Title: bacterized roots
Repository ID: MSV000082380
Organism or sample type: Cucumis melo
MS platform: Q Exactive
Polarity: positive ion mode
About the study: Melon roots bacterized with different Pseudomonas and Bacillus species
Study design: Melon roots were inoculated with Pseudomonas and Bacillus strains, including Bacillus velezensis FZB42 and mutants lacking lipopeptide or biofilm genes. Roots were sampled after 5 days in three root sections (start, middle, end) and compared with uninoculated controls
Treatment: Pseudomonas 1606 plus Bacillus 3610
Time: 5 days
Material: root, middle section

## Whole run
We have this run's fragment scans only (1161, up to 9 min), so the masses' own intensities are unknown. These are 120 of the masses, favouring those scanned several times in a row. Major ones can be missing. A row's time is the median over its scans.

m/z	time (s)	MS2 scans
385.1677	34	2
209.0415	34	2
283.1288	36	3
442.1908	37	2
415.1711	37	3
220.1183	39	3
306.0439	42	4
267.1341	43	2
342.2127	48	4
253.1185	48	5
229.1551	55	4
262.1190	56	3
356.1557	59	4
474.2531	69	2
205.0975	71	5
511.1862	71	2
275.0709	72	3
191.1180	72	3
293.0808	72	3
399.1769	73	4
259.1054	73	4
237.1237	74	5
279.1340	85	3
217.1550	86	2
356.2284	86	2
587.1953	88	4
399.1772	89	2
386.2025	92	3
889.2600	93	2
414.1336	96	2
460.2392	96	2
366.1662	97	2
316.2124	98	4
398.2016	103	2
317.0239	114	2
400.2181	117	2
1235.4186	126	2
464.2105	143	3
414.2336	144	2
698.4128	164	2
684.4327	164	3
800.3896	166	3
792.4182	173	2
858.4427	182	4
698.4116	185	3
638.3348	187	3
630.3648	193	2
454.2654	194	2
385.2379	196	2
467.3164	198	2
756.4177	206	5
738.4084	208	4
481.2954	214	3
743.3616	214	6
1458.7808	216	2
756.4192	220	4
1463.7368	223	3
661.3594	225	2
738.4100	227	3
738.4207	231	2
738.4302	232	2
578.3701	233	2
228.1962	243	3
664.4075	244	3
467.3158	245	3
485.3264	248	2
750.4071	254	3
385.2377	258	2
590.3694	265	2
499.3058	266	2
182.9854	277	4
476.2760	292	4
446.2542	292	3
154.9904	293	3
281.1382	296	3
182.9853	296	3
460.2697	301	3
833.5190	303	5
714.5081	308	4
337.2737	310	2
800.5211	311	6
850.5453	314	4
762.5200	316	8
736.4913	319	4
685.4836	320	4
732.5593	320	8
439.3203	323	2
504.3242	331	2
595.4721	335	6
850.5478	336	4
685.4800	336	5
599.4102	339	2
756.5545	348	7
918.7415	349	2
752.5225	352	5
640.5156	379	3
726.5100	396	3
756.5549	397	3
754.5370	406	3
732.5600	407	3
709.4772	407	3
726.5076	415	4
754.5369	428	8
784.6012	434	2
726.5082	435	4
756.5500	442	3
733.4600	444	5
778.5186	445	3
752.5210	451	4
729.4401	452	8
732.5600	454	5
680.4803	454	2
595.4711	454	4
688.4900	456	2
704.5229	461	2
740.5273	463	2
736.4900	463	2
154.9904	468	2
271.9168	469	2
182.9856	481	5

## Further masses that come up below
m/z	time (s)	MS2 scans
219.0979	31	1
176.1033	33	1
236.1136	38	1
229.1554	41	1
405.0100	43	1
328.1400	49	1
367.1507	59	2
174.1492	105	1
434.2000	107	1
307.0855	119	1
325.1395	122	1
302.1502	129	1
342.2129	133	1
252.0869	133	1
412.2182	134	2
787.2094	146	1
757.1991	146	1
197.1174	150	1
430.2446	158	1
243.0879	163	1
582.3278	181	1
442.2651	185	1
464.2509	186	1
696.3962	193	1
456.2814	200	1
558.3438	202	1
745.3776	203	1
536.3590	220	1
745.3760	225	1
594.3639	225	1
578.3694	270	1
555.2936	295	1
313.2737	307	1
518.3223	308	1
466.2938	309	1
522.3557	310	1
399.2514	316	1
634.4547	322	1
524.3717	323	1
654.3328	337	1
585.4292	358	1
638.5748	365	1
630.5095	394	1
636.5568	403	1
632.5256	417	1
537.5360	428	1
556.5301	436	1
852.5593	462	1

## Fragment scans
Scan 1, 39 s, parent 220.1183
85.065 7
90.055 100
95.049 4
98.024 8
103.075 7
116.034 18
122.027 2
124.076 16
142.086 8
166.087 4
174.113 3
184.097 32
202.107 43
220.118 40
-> pantothenic acid, C9H17NO5, [M+H]+, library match (level 2). SMILES CC(C)(CO)C(O)C(=O)NCCC(=O)O.
Fragment ions: 220.118: precursor; 202.107: C9H16NO4+ loss of H2O; 184.097: C9H14NO3+ loss of 2 H2O; 174.113: C8H16NO3+ loss of CH2O2; 166.087: C9H12NO2+ loss of 3 H2O; 142.086: C7H12NO2+ loss of C2H6O3; 124.076: C7H10NO+; 116.034: C4H6NO3+ (*C(=O)NCCC(=O)O); 103.075: C5H11O2+ (*C(O)C(C)(C)CO); 98.024: C4H4NO2+; 95.049: C6H7O+; 90.055: C3H8NO2+ loss of C6H10O3; 85.065: C5H9O+ loss of C4H9NO4

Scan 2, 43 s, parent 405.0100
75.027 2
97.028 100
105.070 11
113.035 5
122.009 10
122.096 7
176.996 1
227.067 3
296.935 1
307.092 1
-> [M+H]+ of C9H14N2O12P2: Uridine 5'-diphosphate, O=c1ccn(C2OC(COP(=O)(O)OP(=O)(O)O)C(O)C2O)c(=O)[nH]1, or an isomer much like it. Confidence 0.94.
Fragment ions: 122.096: C8H12N+; 122.009: C2H4NO5+; 113.035: C4H5N2O2+; 105.070: C8H9+; 97.028: C5H5O2+

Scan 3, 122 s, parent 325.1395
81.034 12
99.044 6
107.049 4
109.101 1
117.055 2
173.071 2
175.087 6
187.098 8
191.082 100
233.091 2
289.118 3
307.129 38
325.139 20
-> [M+H]+ of C15H20N2O6, probably Quinoxalinedione + 2Methyl +, Cc1cc2[nH]c(=O)c(=O)n(CC(O)C(O)C(O)CO)c2cc1C. Confidence 0.84. Likely class: Diazanaphthalenes.
Candidates for C15H20N2O6 [M+H]+, with the chance of each: Quinoxalinedione + 2Methyl +, Cc1cc2[nH]c(=O)c(=O)n(CC(O)C(O)C(O)CO)c2cc1C: 0.84; not listed: 0.16
Fragment ions: 325.139: precursor; 307.129: C15H19N2O5+ loss of H2O; 191.082: C10H11N2O2+ (*n1c(=O)c(=O)[nH]c2cc(C)c(C)cc21); 175.087: C10H11N2O+ loss of C5H10O5; 107.049: C7H7O+; 99.044: C5H7O2+; 81.034: C5H5O+

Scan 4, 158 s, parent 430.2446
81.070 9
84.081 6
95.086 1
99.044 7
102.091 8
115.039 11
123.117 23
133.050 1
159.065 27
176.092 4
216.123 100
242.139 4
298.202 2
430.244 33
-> [M+H]+ of C21H35NO8, probably COC(=O)CCC(=O)OCCN1C(C)(C)CC(OC(=O)CCC(=O)OC)CC1(C)C. Confidence 0.78.
Candidates for C21H35NO8 [M+H]+, with the chance of each: COC(=O)CCC(=O)OCCN1C(C)(C)CC(OC(=O)CCC(=O)OC)CC1(C)C: 0.78; not listed: 0.22
Fragment ions: 430.244: precursor; 216.123: C10H18NO4+; 176.092: C7H14NO4+; 159.065: C7H11O4+ (*CCOC(=O)CCC(=O)OC); 123.117: C9H15+; 115.039: C5H7O3+ (*C(=O)CCC(=O)OC); 102.091: C5H12NO+; 99.044: C5H7O2+; 84.081: C5H10N+ tetrahydropyridinium (piperidine type); 81.070: C6H9+

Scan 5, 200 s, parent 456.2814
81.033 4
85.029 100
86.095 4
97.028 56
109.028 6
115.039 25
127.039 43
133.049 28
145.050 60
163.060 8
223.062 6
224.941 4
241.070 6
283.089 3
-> Tentatively CCCCCCCCOC1OC(COC2OC(C)C(O)C(O)C2O)C(O)C(O)C1O or a related isomer (C20H38O10, [M+NH4]+). Confidence 0.52.
Fragment ions: 241.070: C11H13O6+; 163.060: C6H11O5+; 145.050: C6H9O4+; 133.049: C5H9O4+; 127.039: C6H7O3+; 115.039: C5H7O3+; 109.028: C6H5O2+; 97.028: C5H5O2+; 85.029: C4H5O2+; 81.033: C5H5O+

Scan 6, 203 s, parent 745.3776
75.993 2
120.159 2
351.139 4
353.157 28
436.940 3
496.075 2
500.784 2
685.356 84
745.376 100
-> Tentatively CC(=O)OC(C)(C)C=CC(=O)C(C)(O)C1C(O)CC2(C)C3CC=C4C(CC(OC5OC(CO)C(O)C(O)C5O)C(O)C4(C)C)C3(C)C(=O)CC12C or a related isomer (C38H58O13, [M+Na]+). Confidence 0.51.
Candidates for C38H58O13 [M+Na]+, with the chance of each: CC(=O)OC(C)(C)C=CC(=O)C(C)(O)C1C(O)CC2(C)C3CC=C4C(CC(OC5OC(CO)C(O)C(O)C5O)C(O)C4(C)C)C3(C)C(=O)CC12C: 0.37; CC(=O)OC(C)(C)C=CC(=O)C(C)(O)C1C(O)CC2(C)C3CC=C4C(CC(O)C(OC5OC(CO)C(O)C(O)C5O)C4(C)C)C3(C)C(=O)CC12C (in silico): 0.04; not listed: 0.59
Fragment ions: 745.376: precursor; 685.356: C36H54NaO11+ loss of C2H4O2; 353.157: C16H26NaO7+; 351.139: C25H19O2+

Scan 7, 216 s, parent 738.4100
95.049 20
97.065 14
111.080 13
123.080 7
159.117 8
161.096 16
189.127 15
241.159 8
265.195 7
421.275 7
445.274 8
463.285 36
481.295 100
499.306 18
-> C38H56O13, seen as [M+NH4]+. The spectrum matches Cucurbitacin B 2-O-beta-D-glucoside, CC(=O)OC(C)(C)C=CC(=O)C(C)(O)C1C(O)CC2(C)C3CC=C4C(CC(OC5OC(CO)C(O)C(O)C5O)C(=O)C4(C)C)C3(C)C(=O)CC12C (MSI level 2). No standard was run, so an isomer is possible.
Fragment ions: 481.295: C30H41O5+; 421.275: C28H37O3+; 265.195: C20H25+; 241.159: C17H21O+; 189.127: C13H17O+; 161.096: C11H13O+; 159.117: C12H15+; 123.080: C8H11O+; 111.080: C7H11O+; 97.065: C6H9O+; 95.049: C6H7O+

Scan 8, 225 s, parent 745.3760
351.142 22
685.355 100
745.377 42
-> Likely Arvenin II, CC(=O)OC(C)(C)CCC(=O)C(C)(O)C1C(O)CC2(C)C3CC=C4C(CC(OC5OC(CO)C(O)C(O)C5O)C(=O)C4(C)C)C3(C)C(=O)CC12C or a close isomer (C38H58O13, [M+Na]+). Confidence 0.79.
Candidates for C38H58O13 [M+Na]+, with the chance of each: Arvenin II, CC(=O)OC(C)(C)CCC(=O)C(C)(O)C1C(O)CC2(C)C3CC=C4C(CC(OC5OC(CO)C(O)C(O)C5O)C(=O)C4(C)C)C3(C)C(=O)CC12C: 0.45; not listed: 0.55
Fragment ions: 745.377: precursor; 685.355: C36H54NaO11+ loss of C2H4O2; 351.142: C16H24NaO7+

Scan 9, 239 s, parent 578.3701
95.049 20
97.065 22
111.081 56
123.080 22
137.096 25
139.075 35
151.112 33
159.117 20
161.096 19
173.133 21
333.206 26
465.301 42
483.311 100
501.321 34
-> C32H48O8, [M+NH4]+: Cucurbitacin q1 or an isomer (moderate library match). CC(=O)OC(C)(C)C=CC(=O)C(C)(O)C1C(O)CC2(C)C3CC=C4C(CC(O)C(O)C4(C)C)C3(C)C(=O)CC12C.
Fragment ions: 501.321: C30H45O6+ loss of C2H7NO2; 483.311: C30H43O5+; 465.301: C30H41O4+; 333.206: C20H29O4+; 173.133: C13H17+; 161.096: C11H13O+; 159.117: C12H15+; 151.112: C10H15O+; 139.075: C8H11O2+; 137.096: C9H13O+; 123.080: C8H11O+; 111.081: C7H11O+; 97.065: C6H9O+; 95.049: C6H7O+

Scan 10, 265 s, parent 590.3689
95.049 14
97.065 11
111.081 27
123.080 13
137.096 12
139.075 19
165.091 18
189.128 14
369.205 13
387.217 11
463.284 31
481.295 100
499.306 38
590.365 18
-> Tentatively CCC(=O)OC(C)(C)C=CC(=O)C(C)(O)C1C(O)CC2(C)C3CC=C4C(CC(O)C(=O)C4(C)C)C3(C)C(=O)CC12C (C33H48O8, [M+NH4]+). Confidence 0.62.
Candidates for C33H48O8 [M+NH4]+, with the chance of each: CCC(=O)OC(C)(C)C=CC(=O)C(C)(O)C1C(O)CC2(C)C3CC=C4C(CC(O)C(=O)C4(C)C)C3(C)C(=O)CC12C: 0.62; not listed: 0.38
Fragment ions: 590.365: precursor; 499.306: C30H43O6+ loss of C3H9NO2; 481.295: C30H41O5+; 463.284: C30H39O4+; 387.217: C23H31O5+; 369.205: C23H29O4+; 189.128: C13H17O+; 165.091: C10H13O2+; 139.075: C8H11O2+; 137.096: C9H13O+; 123.080: C8H11O+; 111.081: C7H11O+; 97.065: C6H9O+; 95.049: C6H7O+

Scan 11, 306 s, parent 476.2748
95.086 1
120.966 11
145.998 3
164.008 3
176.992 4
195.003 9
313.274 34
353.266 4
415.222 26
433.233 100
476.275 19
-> [M+Na]+ of LPE 16:0, C21H44NO7P; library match, given at the level the spectrum supports.
Fragment ions: 476.275: precursor; 433.233: C19H39NaO7P+ loss of C2H5N; 415.222: C19H37NaO6P+ loss of C2H7NO; 353.266: C19H38NaO4+ loss of C2H6NO3P; 313.274: C19H37O3+ loss of C2H7NNaO4P; 195.003: C3H9NaO6P+; 176.992: C3H7NaO5P+; 164.008: C2H8NNaO4P+; 145.998: C2H6NNaO3P+

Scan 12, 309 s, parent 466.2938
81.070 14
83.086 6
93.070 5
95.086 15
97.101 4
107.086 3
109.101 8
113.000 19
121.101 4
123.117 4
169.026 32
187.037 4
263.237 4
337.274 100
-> Tentatively CCCCCC=CCC=CCCCCCCCC(=O)OCC(O)COP(=O)(O)OC or a related isomer (C22H41O7P, [M+NH4]+). Confidence 0.52.
Fragment ions: 337.274: C21H37O3+; 263.237: C18H31O+; 169.026: C4H10O5P+; 123.117: C9H15+; 121.101: C9H13+; 113.000: CH6O4P+; 109.101: C8H13+; 95.086: C7H11+; 93.070: C7H9+; 83.086: C6H11+; 81.070: C6H9+

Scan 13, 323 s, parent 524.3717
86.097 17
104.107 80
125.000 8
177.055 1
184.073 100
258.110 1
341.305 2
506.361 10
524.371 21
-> Level 3: LPC 18:0 | C26H54NO7P | [M+H]+.
Fragment ions: 524.371: precursor; 506.361: C26H53NO6P+ loss of H2O; 184.073: C5H15NO4P+; 125.000: C2H6O4P+; 104.107: C5H14NO+; 86.097: C5H12N+

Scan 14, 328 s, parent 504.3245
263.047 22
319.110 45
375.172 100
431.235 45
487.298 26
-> Tentatively CC(C)(C)c1cc2c(c(C(C)(C)C)c1)OP(=O)(O)Oc1c(cc(C(C)(C)C)cc1C(C)(C)C)C2 (C29H43O4P, [M+NH4]+). Confidence 0.63.
Candidates for C29H43O4P [M+NH4]+, with the chance of each: CC(C)(C)c1cc2c(c(C(C)(C)C)c1)OP(=O)(O)Oc1c(cc(C(C)(C)C)cc1C(C)(C)C)C2: 0.63; not listed: 0.37
Fragment ions: 487.298: C29H44O4P+ loss of NH3; 431.235: C25H36O4P+ loss of C4H11N; 375.172: C21H28O4P+ loss of C8H19N; 319.110: C17H20O4P+ loss of C12H27N; 263.047: C13H12O4P+

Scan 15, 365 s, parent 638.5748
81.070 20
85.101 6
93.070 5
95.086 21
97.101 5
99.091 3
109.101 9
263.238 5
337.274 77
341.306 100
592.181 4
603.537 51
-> Lipid: DG 18:0_18:2 (C39H72O5, [M+NH4]+).
Fragment ions: 603.537: C39H71O4+ loss of H2O + NH3; 341.306: C21H41O3+; 337.274: C21H37O3+; 263.238: C18H31O+; 109.101: C8H13+; 97.101: C7H13+; 95.086: C7H11+; 93.070: C7H9+; 85.101: C6H13+; 81.070: C6H9+

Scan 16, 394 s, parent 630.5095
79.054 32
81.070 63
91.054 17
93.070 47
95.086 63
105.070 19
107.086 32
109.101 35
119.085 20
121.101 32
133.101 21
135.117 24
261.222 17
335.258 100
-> [M+NH4]+ of DG 18:3_18:3, C39H64O5 (rule-based lipid annotation).
Fragment ions: 335.258: C21H35O3+; 261.222: C18H29O+; 135.117: C10H15+; 133.101: C10H13+; 121.101: C9H13+; 119.085: C9H11+; 109.101: C8H13+; 107.086: C8H11+; 105.070: C8H9+; 95.086: C7H11+; 93.070: C7H9+; 91.054: C7H7+; 81.070: C6H9+; 79.054: C6H7+

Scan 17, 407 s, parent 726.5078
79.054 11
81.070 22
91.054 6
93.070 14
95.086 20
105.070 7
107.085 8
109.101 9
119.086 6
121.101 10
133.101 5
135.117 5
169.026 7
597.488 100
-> Tentatively CCC=CCC=CCC=CCCCCCCCC(=O)OC(COC(=O)CCCCCCCC=CCC=CCCCCC)COP(=O)(O)OC or a related isomer (C40H69O8P, [M+NH4]+). Confidence 0.66. Likely class: Glycerophospholipids.
Fragment ions: 169.026: C4H10O5P+; 135.117: C10H15+; 133.101: C10H13+; 121.101: C9H13+; 119.086: C9H11+; 109.101: C8H13+; 107.085: C8H11+; 105.070: C8H9+; 95.086: C7H11+; 93.070: C7H9+; 91.054: C7H7+; 81.070: C6H9+; 79.054: C6H7+

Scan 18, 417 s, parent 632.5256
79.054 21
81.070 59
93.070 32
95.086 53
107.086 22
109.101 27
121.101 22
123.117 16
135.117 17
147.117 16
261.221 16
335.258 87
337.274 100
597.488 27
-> DG 18:2_18:3, C39H66O5, [M+NH4]+; diacylglycerol by its class-specific fragments. Chain lengths come from the fragments; sn-positions and double-bond positions are open.
Fragment ions: 597.488: C39H65O4+ loss of H2O + NH3; 337.274: C21H37O3+; 335.258: C21H35O3+; 261.221: C18H29O+; 147.117: C11H15+; 135.117: C10H15+; 123.117: C9H15+; 121.101: C9H13+; 109.101: C8H13+; 107.086: C8H11+; 95.086: C7H11+; 93.070: C7H9+; 81.070: C6H9+; 79.054: C6H7+

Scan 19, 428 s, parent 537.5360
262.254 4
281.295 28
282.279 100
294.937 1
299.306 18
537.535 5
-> Likely N-[2-(hexadecanoylamino)ethyl]hexadecanamide, CCCCCCCCCCCCCCCC(=O)NCCNC(=O)CCCCCCCCCCCCCCC or a close isomer (C34H68N2O2, [M+H]+). Confidence 0.73.
Fragment ions: 537.535: precursor; 299.306: C18H39N2O+; 282.279: C18H36NO+; 281.295: C18H37N2+

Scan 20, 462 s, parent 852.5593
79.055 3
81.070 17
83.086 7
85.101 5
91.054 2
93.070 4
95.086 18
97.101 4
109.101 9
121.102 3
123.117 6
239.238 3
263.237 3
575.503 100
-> phosphatidylinositol; PI 34:2; C43H79O13P; [M+NH4]+.
Fragment ions: 575.503: C37H67O4+; 123.117: C9H15+; 109.101: C8H13+; 97.101: C7H13+; 95.086: C7H11+; 93.070: C7H9+; 85.101: C6H13+; 83.086: C6H11+; 81.070: C6H9+

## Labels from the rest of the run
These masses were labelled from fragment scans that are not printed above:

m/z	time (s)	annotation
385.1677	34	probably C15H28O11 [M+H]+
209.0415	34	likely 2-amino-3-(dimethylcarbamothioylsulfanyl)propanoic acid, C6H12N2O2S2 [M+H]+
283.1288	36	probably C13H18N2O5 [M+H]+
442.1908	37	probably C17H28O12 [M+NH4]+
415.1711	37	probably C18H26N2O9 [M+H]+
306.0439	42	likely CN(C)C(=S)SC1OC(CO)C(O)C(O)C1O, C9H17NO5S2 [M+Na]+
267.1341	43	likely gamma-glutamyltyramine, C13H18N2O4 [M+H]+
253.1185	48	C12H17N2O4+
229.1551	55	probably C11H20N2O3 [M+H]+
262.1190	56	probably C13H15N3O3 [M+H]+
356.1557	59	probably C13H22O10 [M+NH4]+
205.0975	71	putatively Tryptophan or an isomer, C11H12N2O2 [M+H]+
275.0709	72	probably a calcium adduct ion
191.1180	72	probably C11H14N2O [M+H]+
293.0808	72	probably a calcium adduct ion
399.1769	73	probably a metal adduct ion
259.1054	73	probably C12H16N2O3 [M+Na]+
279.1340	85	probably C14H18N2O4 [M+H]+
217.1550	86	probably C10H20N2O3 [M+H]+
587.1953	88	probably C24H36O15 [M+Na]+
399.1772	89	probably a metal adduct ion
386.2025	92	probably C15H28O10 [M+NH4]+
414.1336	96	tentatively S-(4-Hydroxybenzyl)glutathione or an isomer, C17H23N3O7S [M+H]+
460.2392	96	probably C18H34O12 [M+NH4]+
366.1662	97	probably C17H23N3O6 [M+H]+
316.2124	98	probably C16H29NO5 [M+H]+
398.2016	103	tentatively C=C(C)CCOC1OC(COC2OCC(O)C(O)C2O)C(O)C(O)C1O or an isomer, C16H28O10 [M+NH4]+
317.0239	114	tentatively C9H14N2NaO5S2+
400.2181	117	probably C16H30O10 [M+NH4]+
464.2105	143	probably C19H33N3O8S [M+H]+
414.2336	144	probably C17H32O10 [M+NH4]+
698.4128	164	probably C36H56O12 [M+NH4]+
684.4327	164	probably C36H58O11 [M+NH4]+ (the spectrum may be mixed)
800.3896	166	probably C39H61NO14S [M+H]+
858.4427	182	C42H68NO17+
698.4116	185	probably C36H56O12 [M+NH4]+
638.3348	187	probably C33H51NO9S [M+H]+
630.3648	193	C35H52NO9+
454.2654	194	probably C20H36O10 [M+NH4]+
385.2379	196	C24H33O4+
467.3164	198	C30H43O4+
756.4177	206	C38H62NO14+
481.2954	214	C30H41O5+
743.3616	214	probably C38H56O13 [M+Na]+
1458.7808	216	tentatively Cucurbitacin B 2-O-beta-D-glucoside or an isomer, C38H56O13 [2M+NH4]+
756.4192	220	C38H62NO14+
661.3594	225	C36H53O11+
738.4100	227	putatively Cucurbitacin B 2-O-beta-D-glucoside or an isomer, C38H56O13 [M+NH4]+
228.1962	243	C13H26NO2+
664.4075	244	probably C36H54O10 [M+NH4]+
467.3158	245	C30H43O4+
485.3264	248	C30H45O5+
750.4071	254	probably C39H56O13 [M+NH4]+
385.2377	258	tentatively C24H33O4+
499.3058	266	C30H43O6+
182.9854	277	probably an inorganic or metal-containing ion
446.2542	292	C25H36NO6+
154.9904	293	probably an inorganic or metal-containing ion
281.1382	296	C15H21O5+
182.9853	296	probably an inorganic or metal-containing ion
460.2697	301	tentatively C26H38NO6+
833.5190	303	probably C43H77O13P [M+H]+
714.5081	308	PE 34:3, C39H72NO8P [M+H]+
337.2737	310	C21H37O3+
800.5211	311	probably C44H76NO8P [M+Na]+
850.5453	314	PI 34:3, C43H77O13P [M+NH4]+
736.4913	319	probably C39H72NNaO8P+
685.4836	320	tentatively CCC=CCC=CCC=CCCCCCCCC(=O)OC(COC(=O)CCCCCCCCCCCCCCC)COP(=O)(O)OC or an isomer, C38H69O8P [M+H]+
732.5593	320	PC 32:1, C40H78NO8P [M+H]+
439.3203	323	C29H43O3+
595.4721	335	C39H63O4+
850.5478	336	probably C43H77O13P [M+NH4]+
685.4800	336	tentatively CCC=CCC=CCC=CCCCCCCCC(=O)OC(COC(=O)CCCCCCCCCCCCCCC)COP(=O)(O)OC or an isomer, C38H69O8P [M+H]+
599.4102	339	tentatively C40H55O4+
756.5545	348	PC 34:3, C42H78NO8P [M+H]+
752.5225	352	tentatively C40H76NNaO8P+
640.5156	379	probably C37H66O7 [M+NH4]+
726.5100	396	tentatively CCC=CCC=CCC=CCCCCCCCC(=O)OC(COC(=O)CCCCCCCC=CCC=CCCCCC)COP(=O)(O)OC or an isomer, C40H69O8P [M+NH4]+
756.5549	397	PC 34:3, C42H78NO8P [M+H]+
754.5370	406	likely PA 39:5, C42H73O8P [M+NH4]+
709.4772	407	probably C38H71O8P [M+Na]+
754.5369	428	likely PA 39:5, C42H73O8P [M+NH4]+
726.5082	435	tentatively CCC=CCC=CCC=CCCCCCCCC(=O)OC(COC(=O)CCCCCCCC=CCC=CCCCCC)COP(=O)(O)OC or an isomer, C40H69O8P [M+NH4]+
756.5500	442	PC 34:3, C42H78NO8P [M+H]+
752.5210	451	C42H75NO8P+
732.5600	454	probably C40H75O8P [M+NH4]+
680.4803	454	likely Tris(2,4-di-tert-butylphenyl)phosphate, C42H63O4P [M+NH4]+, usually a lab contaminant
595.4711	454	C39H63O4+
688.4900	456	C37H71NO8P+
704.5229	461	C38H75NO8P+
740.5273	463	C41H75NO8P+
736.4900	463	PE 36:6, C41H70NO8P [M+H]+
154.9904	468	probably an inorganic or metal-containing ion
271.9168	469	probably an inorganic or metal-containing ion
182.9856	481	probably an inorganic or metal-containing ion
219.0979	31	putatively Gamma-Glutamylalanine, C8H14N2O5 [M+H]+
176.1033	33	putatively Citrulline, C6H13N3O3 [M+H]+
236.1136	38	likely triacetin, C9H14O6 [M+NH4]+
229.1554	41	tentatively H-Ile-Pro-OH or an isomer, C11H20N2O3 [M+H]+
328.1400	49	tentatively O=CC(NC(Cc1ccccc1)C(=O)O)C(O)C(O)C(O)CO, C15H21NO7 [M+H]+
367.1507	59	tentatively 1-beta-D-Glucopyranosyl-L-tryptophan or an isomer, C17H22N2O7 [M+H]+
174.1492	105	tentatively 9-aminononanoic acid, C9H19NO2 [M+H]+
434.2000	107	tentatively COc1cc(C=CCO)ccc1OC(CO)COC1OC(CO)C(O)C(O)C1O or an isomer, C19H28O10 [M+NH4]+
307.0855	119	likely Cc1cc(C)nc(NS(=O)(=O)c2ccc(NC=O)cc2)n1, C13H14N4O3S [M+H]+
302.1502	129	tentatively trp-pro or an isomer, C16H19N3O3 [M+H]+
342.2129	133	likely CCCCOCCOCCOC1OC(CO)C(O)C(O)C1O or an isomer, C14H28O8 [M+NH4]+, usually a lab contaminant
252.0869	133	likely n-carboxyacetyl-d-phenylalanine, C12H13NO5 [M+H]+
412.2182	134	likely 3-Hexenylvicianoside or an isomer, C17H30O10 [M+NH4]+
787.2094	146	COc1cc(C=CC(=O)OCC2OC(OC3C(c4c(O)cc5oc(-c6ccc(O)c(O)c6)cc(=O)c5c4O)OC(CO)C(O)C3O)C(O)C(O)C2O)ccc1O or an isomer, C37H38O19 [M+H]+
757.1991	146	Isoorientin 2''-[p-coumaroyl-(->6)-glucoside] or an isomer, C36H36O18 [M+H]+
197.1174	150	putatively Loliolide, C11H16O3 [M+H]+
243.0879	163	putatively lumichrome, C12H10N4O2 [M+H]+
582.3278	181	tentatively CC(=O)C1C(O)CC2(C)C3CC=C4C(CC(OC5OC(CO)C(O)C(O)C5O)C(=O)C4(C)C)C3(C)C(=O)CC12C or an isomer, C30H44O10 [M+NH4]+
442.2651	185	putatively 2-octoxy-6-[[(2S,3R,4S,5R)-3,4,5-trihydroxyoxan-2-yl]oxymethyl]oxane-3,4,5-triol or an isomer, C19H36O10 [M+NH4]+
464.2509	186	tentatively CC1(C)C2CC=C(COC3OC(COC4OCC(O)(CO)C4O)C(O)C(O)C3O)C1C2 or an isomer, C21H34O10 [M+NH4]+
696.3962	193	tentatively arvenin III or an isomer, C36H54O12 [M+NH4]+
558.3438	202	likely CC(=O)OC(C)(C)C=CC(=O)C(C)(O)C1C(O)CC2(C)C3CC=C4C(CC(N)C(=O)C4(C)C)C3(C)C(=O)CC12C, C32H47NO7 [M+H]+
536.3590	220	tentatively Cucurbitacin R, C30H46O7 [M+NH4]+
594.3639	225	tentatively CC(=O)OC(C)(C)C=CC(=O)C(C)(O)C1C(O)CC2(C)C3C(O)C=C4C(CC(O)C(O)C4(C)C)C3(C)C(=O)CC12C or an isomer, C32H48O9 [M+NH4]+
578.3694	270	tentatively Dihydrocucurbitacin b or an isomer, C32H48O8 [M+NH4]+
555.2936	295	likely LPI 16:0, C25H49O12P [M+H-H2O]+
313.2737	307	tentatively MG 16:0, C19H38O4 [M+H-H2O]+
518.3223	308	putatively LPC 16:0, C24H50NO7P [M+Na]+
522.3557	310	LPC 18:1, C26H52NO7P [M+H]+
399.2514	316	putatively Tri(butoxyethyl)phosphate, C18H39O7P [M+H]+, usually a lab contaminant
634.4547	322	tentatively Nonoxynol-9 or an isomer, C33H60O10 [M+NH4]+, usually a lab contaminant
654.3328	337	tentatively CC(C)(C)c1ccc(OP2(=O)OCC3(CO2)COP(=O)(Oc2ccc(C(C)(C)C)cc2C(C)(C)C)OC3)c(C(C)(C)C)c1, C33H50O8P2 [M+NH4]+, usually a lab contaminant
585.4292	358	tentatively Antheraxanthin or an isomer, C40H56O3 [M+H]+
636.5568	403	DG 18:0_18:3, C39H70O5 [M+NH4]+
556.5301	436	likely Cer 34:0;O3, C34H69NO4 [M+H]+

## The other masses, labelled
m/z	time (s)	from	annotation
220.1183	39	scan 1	putatively pantothenic acid, C9H17NO5 [M+H]+
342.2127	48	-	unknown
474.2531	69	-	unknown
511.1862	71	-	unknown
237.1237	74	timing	probably [M+H]+ of the molecule that gives 259.1054 (C12H16N2O3)
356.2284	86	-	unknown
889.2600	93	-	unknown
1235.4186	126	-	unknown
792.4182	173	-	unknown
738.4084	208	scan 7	putatively Cucurbitacin B 2-O-beta-D-glucoside or an isomer, C38H56O13 [M+NH4]+
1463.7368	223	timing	probably [2M+Na]+ of the molecule that gives 738.4100 (putatively Cucurbitacin B 2-O-beta-D-glucoside or an isomer)
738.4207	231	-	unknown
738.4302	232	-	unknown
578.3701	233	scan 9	tentatively Cucurbitacin q1 or an isomer, C32H48O8 [M+NH4]+
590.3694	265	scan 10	tentatively CCC(=O)OC(C)(C)C=CC(=O)C(C)(O)C1C(O)CC2(C)C3CC=C4C(CC(O)C(=O)C4(C)C)C3(C)C(=O)CC12C, C33H48O8 [M+NH4]+
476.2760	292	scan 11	putatively LPE 16:0, C21H44NO7P [M+Na]+
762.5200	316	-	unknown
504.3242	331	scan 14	tentatively CC(C)(C)c1cc2c(c(C(C)(C)C)c1)OP(=O)(O)Oc1c(cc(C(C)(C)C)cc1C(C)(C)C)C2, C29H43O4P [M+NH4]+, usually a lab contaminant
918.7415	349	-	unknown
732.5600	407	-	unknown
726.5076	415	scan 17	tentatively CCC=CCC=CCC=CCCCCCCCC(=O)OC(COC(=O)CCCCCCCC=CCC=CCCCCC)COP(=O)(O)OC or an isomer, C40H69O8P [M+NH4]+
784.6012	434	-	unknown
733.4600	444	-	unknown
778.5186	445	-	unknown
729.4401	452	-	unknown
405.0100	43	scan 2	Uridine 5'-diphosphate or an isomer, C9H14N2O12P2 [M+H]+
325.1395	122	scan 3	likely Quinoxalinedione + 2Methyl +, C15H20N2O6 [M+H]+
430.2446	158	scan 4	likely COC(=O)CCC(=O)OCCN1C(C)(C)CC(OC(=O)CCC(=O)OC)CC1(C)C, C21H35NO8 [M+H]+, usually a lab contaminant
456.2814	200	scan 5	tentatively CCCCCCCCOC1OC(COC2OC(C)C(O)C(O)C2O)C(O)C(O)C1O or an isomer, C20H38O10 [M+NH4]+
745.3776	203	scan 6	tentatively CC(=O)OC(C)(C)C=CC(=O)C(C)(O)C1C(O)CC2(C)C3CC=C4C(CC(OC5OC(CO)C(O)C(O)C5O)C(O)C4(C)C)C3(C)C(=O)CC12C or an isomer, C38H58O13 [M+Na]+
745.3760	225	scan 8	likely Arvenin II or an isomer, C38H58O13 [M+Na]+
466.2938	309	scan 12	tentatively CCCCCC=CCC=CCCCCCCCC(=O)OCC(O)COP(=O)(O)OC or an isomer, C22H41O7P [M+NH4]+
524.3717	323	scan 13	LPC 18:0, C26H54NO7P [M+H]+
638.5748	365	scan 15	DG 18:0_18:2, C39H72O5 [M+NH4]+
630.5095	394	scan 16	DG 18:3_18:3, C39H64O5 [M+NH4]+
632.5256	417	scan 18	DG 18:2_18:3, C39H66O5 [M+NH4]+
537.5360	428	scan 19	likely N-[2-(hexadecanoylamino)ethyl]hexadecanamide or an isomer, C34H68N2O2 [M+H]+, usually a lab contaminant
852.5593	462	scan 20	PI 34:2, C43H79O13P [M+NH4]+

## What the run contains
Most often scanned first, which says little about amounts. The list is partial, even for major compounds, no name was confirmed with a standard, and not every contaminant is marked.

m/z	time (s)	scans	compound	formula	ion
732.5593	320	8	PC 32:1	C40H78NO8P	[M+H]+
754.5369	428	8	likely PA 39:5	C42H73O8P	[M+NH4]+
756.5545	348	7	PC 34:3	C42H78NO8P	[M+H]+
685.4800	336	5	tentatively CCC=CCC=CCC=CCCCCCCCC(=O)OC(COC(=O)CCCCCCCCCCCCCCC)COP(=O)(O)OC or an isomer	C38H69O8P	[M+H]+
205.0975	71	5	putatively Tryptophan or an isomer	C11H12N2O2	[M+H]+
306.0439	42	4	likely CN(C)C(=S)SC1OC(CO)C(O)C(O)C1O	C9H17NO5S2	[M+Na]+
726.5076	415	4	tentatively CCC=CCC=CCC=CCCCCCCCC(=O)OC(COC(=O)CCCCCCCC=CCC=CCCCCC)COP(=O)(O)OC or an isomer	C40H69O8P	[M+NH4]+
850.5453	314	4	PI 34:3	C43H77O13P	[M+NH4]+
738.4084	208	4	putatively Cucurbitacin B 2-O-beta-D-glucoside or an isomer	C38H56O13	[M+NH4]+
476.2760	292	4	putatively LPE 16:0	C21H44NO7P	[M+Na]+
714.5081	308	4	PE 34:3	C39H72NO8P	[M+H]+
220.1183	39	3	putatively pantothenic acid	C9H17NO5	[M+H]+
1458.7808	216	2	tentatively Cucurbitacin B 2-O-beta-D-glucoside or an isomer	C38H56O13	[2M+NH4]+
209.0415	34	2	likely 2-amino-3-(dimethylcarbamothioylsulfanyl)propanoic acid	C6H12N2O2S2	[M+H]+
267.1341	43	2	likely gamma-glutamyltyramine	C13H18N2O4	[M+H]+
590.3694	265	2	tentatively CCC(=O)OC(C)(C)C=CC(=O)C(C)(O)C1C(O)CC2(C)C3CC=C4C(CC(O)C(=O)C4(C)C)C3(C)C(=O)CC12C	C33H48O8	[M+NH4]+
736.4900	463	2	PE 36:6	C41H70NO8P	[M+H]+
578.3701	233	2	tentatively Cucurbitacin q1 or an isomer	C32H48O8	[M+NH4]+
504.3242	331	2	tentatively CC(C)(C)c1cc2c(c(C(C)(C)C)c1)OP(=O)(O)Oc1c(cc(C(C)(C)C)cc1C(C)(C)C)C2, usually a lab contaminant	C29H43O4P	[M+NH4]+
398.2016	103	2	tentatively C=C(C)CCOC1OC(COC2OCC(O)C(O)C2O)C(O)C(O)C1O or an isomer	C16H28O10	[M+NH4]+
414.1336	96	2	tentatively S-(4-Hydroxybenzyl)glutathione or an isomer	C17H23N3O7S	[M+H]+
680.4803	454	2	likely Tris(2,4-di-tert-butylphenyl)phosphate, usually a lab contaminant	C42H63O4P	[M+NH4]+
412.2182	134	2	likely 3-Hexenylvicianoside or an isomer	C17H30O10	[M+NH4]+
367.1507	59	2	tentatively 1-beta-D-Glucopyranosyl-L-tryptophan or an isomer	C17H22N2O7	[M+H]+
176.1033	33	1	putatively Citrulline	C6H13N3O3	[M+H]+
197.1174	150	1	putatively Loliolide	C11H16O3	[M+H]+
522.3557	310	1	LPC 18:1	C26H52NO7P	[M+H]+
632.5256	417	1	DG 18:2_18:3	C39H66O5	[M+NH4]+
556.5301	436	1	likely Cer 34:0;O3	C34H69NO4	[M+H]+
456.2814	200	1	tentatively CCCCCCCCOC1OC(COC2OC(C)C(O)C(O)C2O)C(O)C(O)C1O or an isomer	C20H38O10	[M+NH4]+
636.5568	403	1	DG 18:0_18:3	C39H70O5	[M+NH4]+
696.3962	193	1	tentatively arvenin III or an isomer	C36H54O12	[M+NH4]+
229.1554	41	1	tentatively H-Ile-Pro-OH or an isomer	C11H20N2O3	[M+H]+
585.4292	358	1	tentatively Antheraxanthin or an isomer	C40H56O3	[M+H]+
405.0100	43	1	Uridine 5'-diphosphate or an isomer	C9H14N2O12P2	[M+H]+
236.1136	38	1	likely triacetin	C9H14O6	[M+NH4]+
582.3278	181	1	tentatively CC(=O)C1C(O)CC2(C)C3CC=C4C(CC(OC5OC(CO)C(O)C(O)C5O)C(=O)C4(C)C)C3(C)C(=O)CC12C or an isomer	C30H44O10	[M+NH4]+
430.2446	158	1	likely COC(=O)CCC(=O)OCCN1C(C)(C)CC(OC(=O)CCC(=O)OC)CC1(C)C, usually a lab contaminant	C21H35NO8	[M+H]+
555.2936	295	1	likely LPI 16:0	C25H49O12P	[M+H-H2O]+
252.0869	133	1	likely n-carboxyacetyl-d-phenylalanine	C12H13NO5	[M+H]+
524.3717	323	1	LPC 18:0	C26H54NO7P	[M+H]+
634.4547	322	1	tentatively Nonoxynol-9 or an isomer, usually a lab contaminant	C33H60O10	[M+NH4]+
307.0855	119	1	likely Cc1cc(C)nc(NS(=O)(=O)c2ccc(NC=O)cc2)n1	C13H14N4O3S	[M+H]+
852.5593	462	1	PI 34:2	C43H79O13P	[M+NH4]+
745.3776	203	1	tentatively CC(=O)OC(C)(C)C=CC(=O)C(C)(O)C1C(O)CC2(C)C3CC=C4C(CC(OC5OC(CO)C(O)C(O)C5O)C(O)C4(C)C)C3(C)C(=O)CC12C or an isomer	C38H58O13	[M+Na]+
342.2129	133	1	likely CCCCOCCOCCOC1OC(CO)C(O)C(O)C1O or an isomer, usually a lab contaminant	C14H28O8	[M+NH4]+
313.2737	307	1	tentatively MG 16:0	C19H38O4	[M+H-H2O]+
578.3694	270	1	tentatively Dihydrocucurbitacin b or an isomer	C32H48O8	[M+NH4]+
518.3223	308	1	putatively LPC 16:0	C24H50NO7P	[M+Na]+
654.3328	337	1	tentatively CC(C)(C)c1ccc(OP2(=O)OCC3(CO2)COP(=O)(Oc2ccc(C(C)(C)C)cc2C(C)(C)C)OC3)c(C(C)(C)C)c1, usually a lab contaminant	C33H50O8P2	[M+NH4]+
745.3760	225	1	likely Arvenin II or an isomer	C38H58O13	[M+Na]+
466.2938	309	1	tentatively CCCCCC=CCC=CCCCCCCCC(=O)OCC(O)COP(=O)(O)OC or an isomer	C22H41O7P	[M+NH4]+
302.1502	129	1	tentatively trp-pro or an isomer	C16H19N3O3	[M+H]+
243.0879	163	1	putatively lumichrome	C12H10N4O2	[M+H]+
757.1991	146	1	Isoorientin 2''-[p-coumaroyl-(->6)-glucoside] or an isomer	C36H36O18	[M+H]+
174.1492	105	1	tentatively 9-aminononanoic acid	C9H19NO2	[M+H]+
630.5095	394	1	DG 18:3_18:3	C39H64O5	[M+NH4]+
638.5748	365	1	DG 18:0_18:2	C39H72O5	[M+NH4]+
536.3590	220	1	tentatively Cucurbitacin R	C30H46O7	[M+NH4]+
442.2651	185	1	putatively 2-octoxy-6-[[(2S,3R,4S,5R)-3,4,5-trihydroxyoxan-2-yl]oxymethyl]oxane-3,4,5-triol or an isomer	C19H36O10	[M+NH4]+
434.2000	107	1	tentatively COc1cc(C=CCO)ccc1OC(CO)COC1OC(CO)C(O)C(O)C1O or an isomer	C19H28O10	[M+NH4]+
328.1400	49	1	tentatively O=CC(NC(Cc1ccccc1)C(=O)O)C(O)C(O)C(O)CO	C15H21NO7	[M+H]+
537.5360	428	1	likely N-[2-(hexadecanoylamino)ethyl]hexadecanamide or an isomer, usually a lab contaminant	C34H68N2O2	[M+H]+
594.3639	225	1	tentatively CC(=O)OC(C)(C)C=CC(=O)C(C)(O)C1C(O)CC2(C)C3C(O)C=C4C(CC(O)C(O)C4(C)C)C3(C)C(=O)CC12C or an isomer	C32H48O9	[M+NH4]+
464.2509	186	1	tentatively CC1(C)C2CC=C(COC3OC(COC4OCC(O)(CO)C4O)C(O)C(O)C3O)C1C2 or an isomer	C21H34O10	[M+NH4]+
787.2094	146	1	COc1cc(C=CC(=O)OCC2OC(OC3C(c4c(O)cc5oc(-c6ccc(O)c(O)c6)cc(=O)c5c4O)OC(CO)C(O)C3O)C(O)C(O)C2O)ccc1O or an isomer	C37H38O19	[M+H]+
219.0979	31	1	putatively Gamma-Glutamylalanine	C8H14N2O5	[M+H]+
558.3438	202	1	likely CC(=O)OC(C)(C)C=CC(=O)C(C)(O)C1C(O)CC2(C)C3CC=C4C(CC(N)C(=O)C4(C)C)C3(C)C(=O)CC12C	C32H47NO7	[M+H]+
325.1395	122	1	likely Quinoxalinedione + 2Methyl +	C15H20N2O6	[M+H]+
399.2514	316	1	putatively Tri(butoxyethyl)phosphate, usually a lab contaminant	C18H39O7P	[M+H]+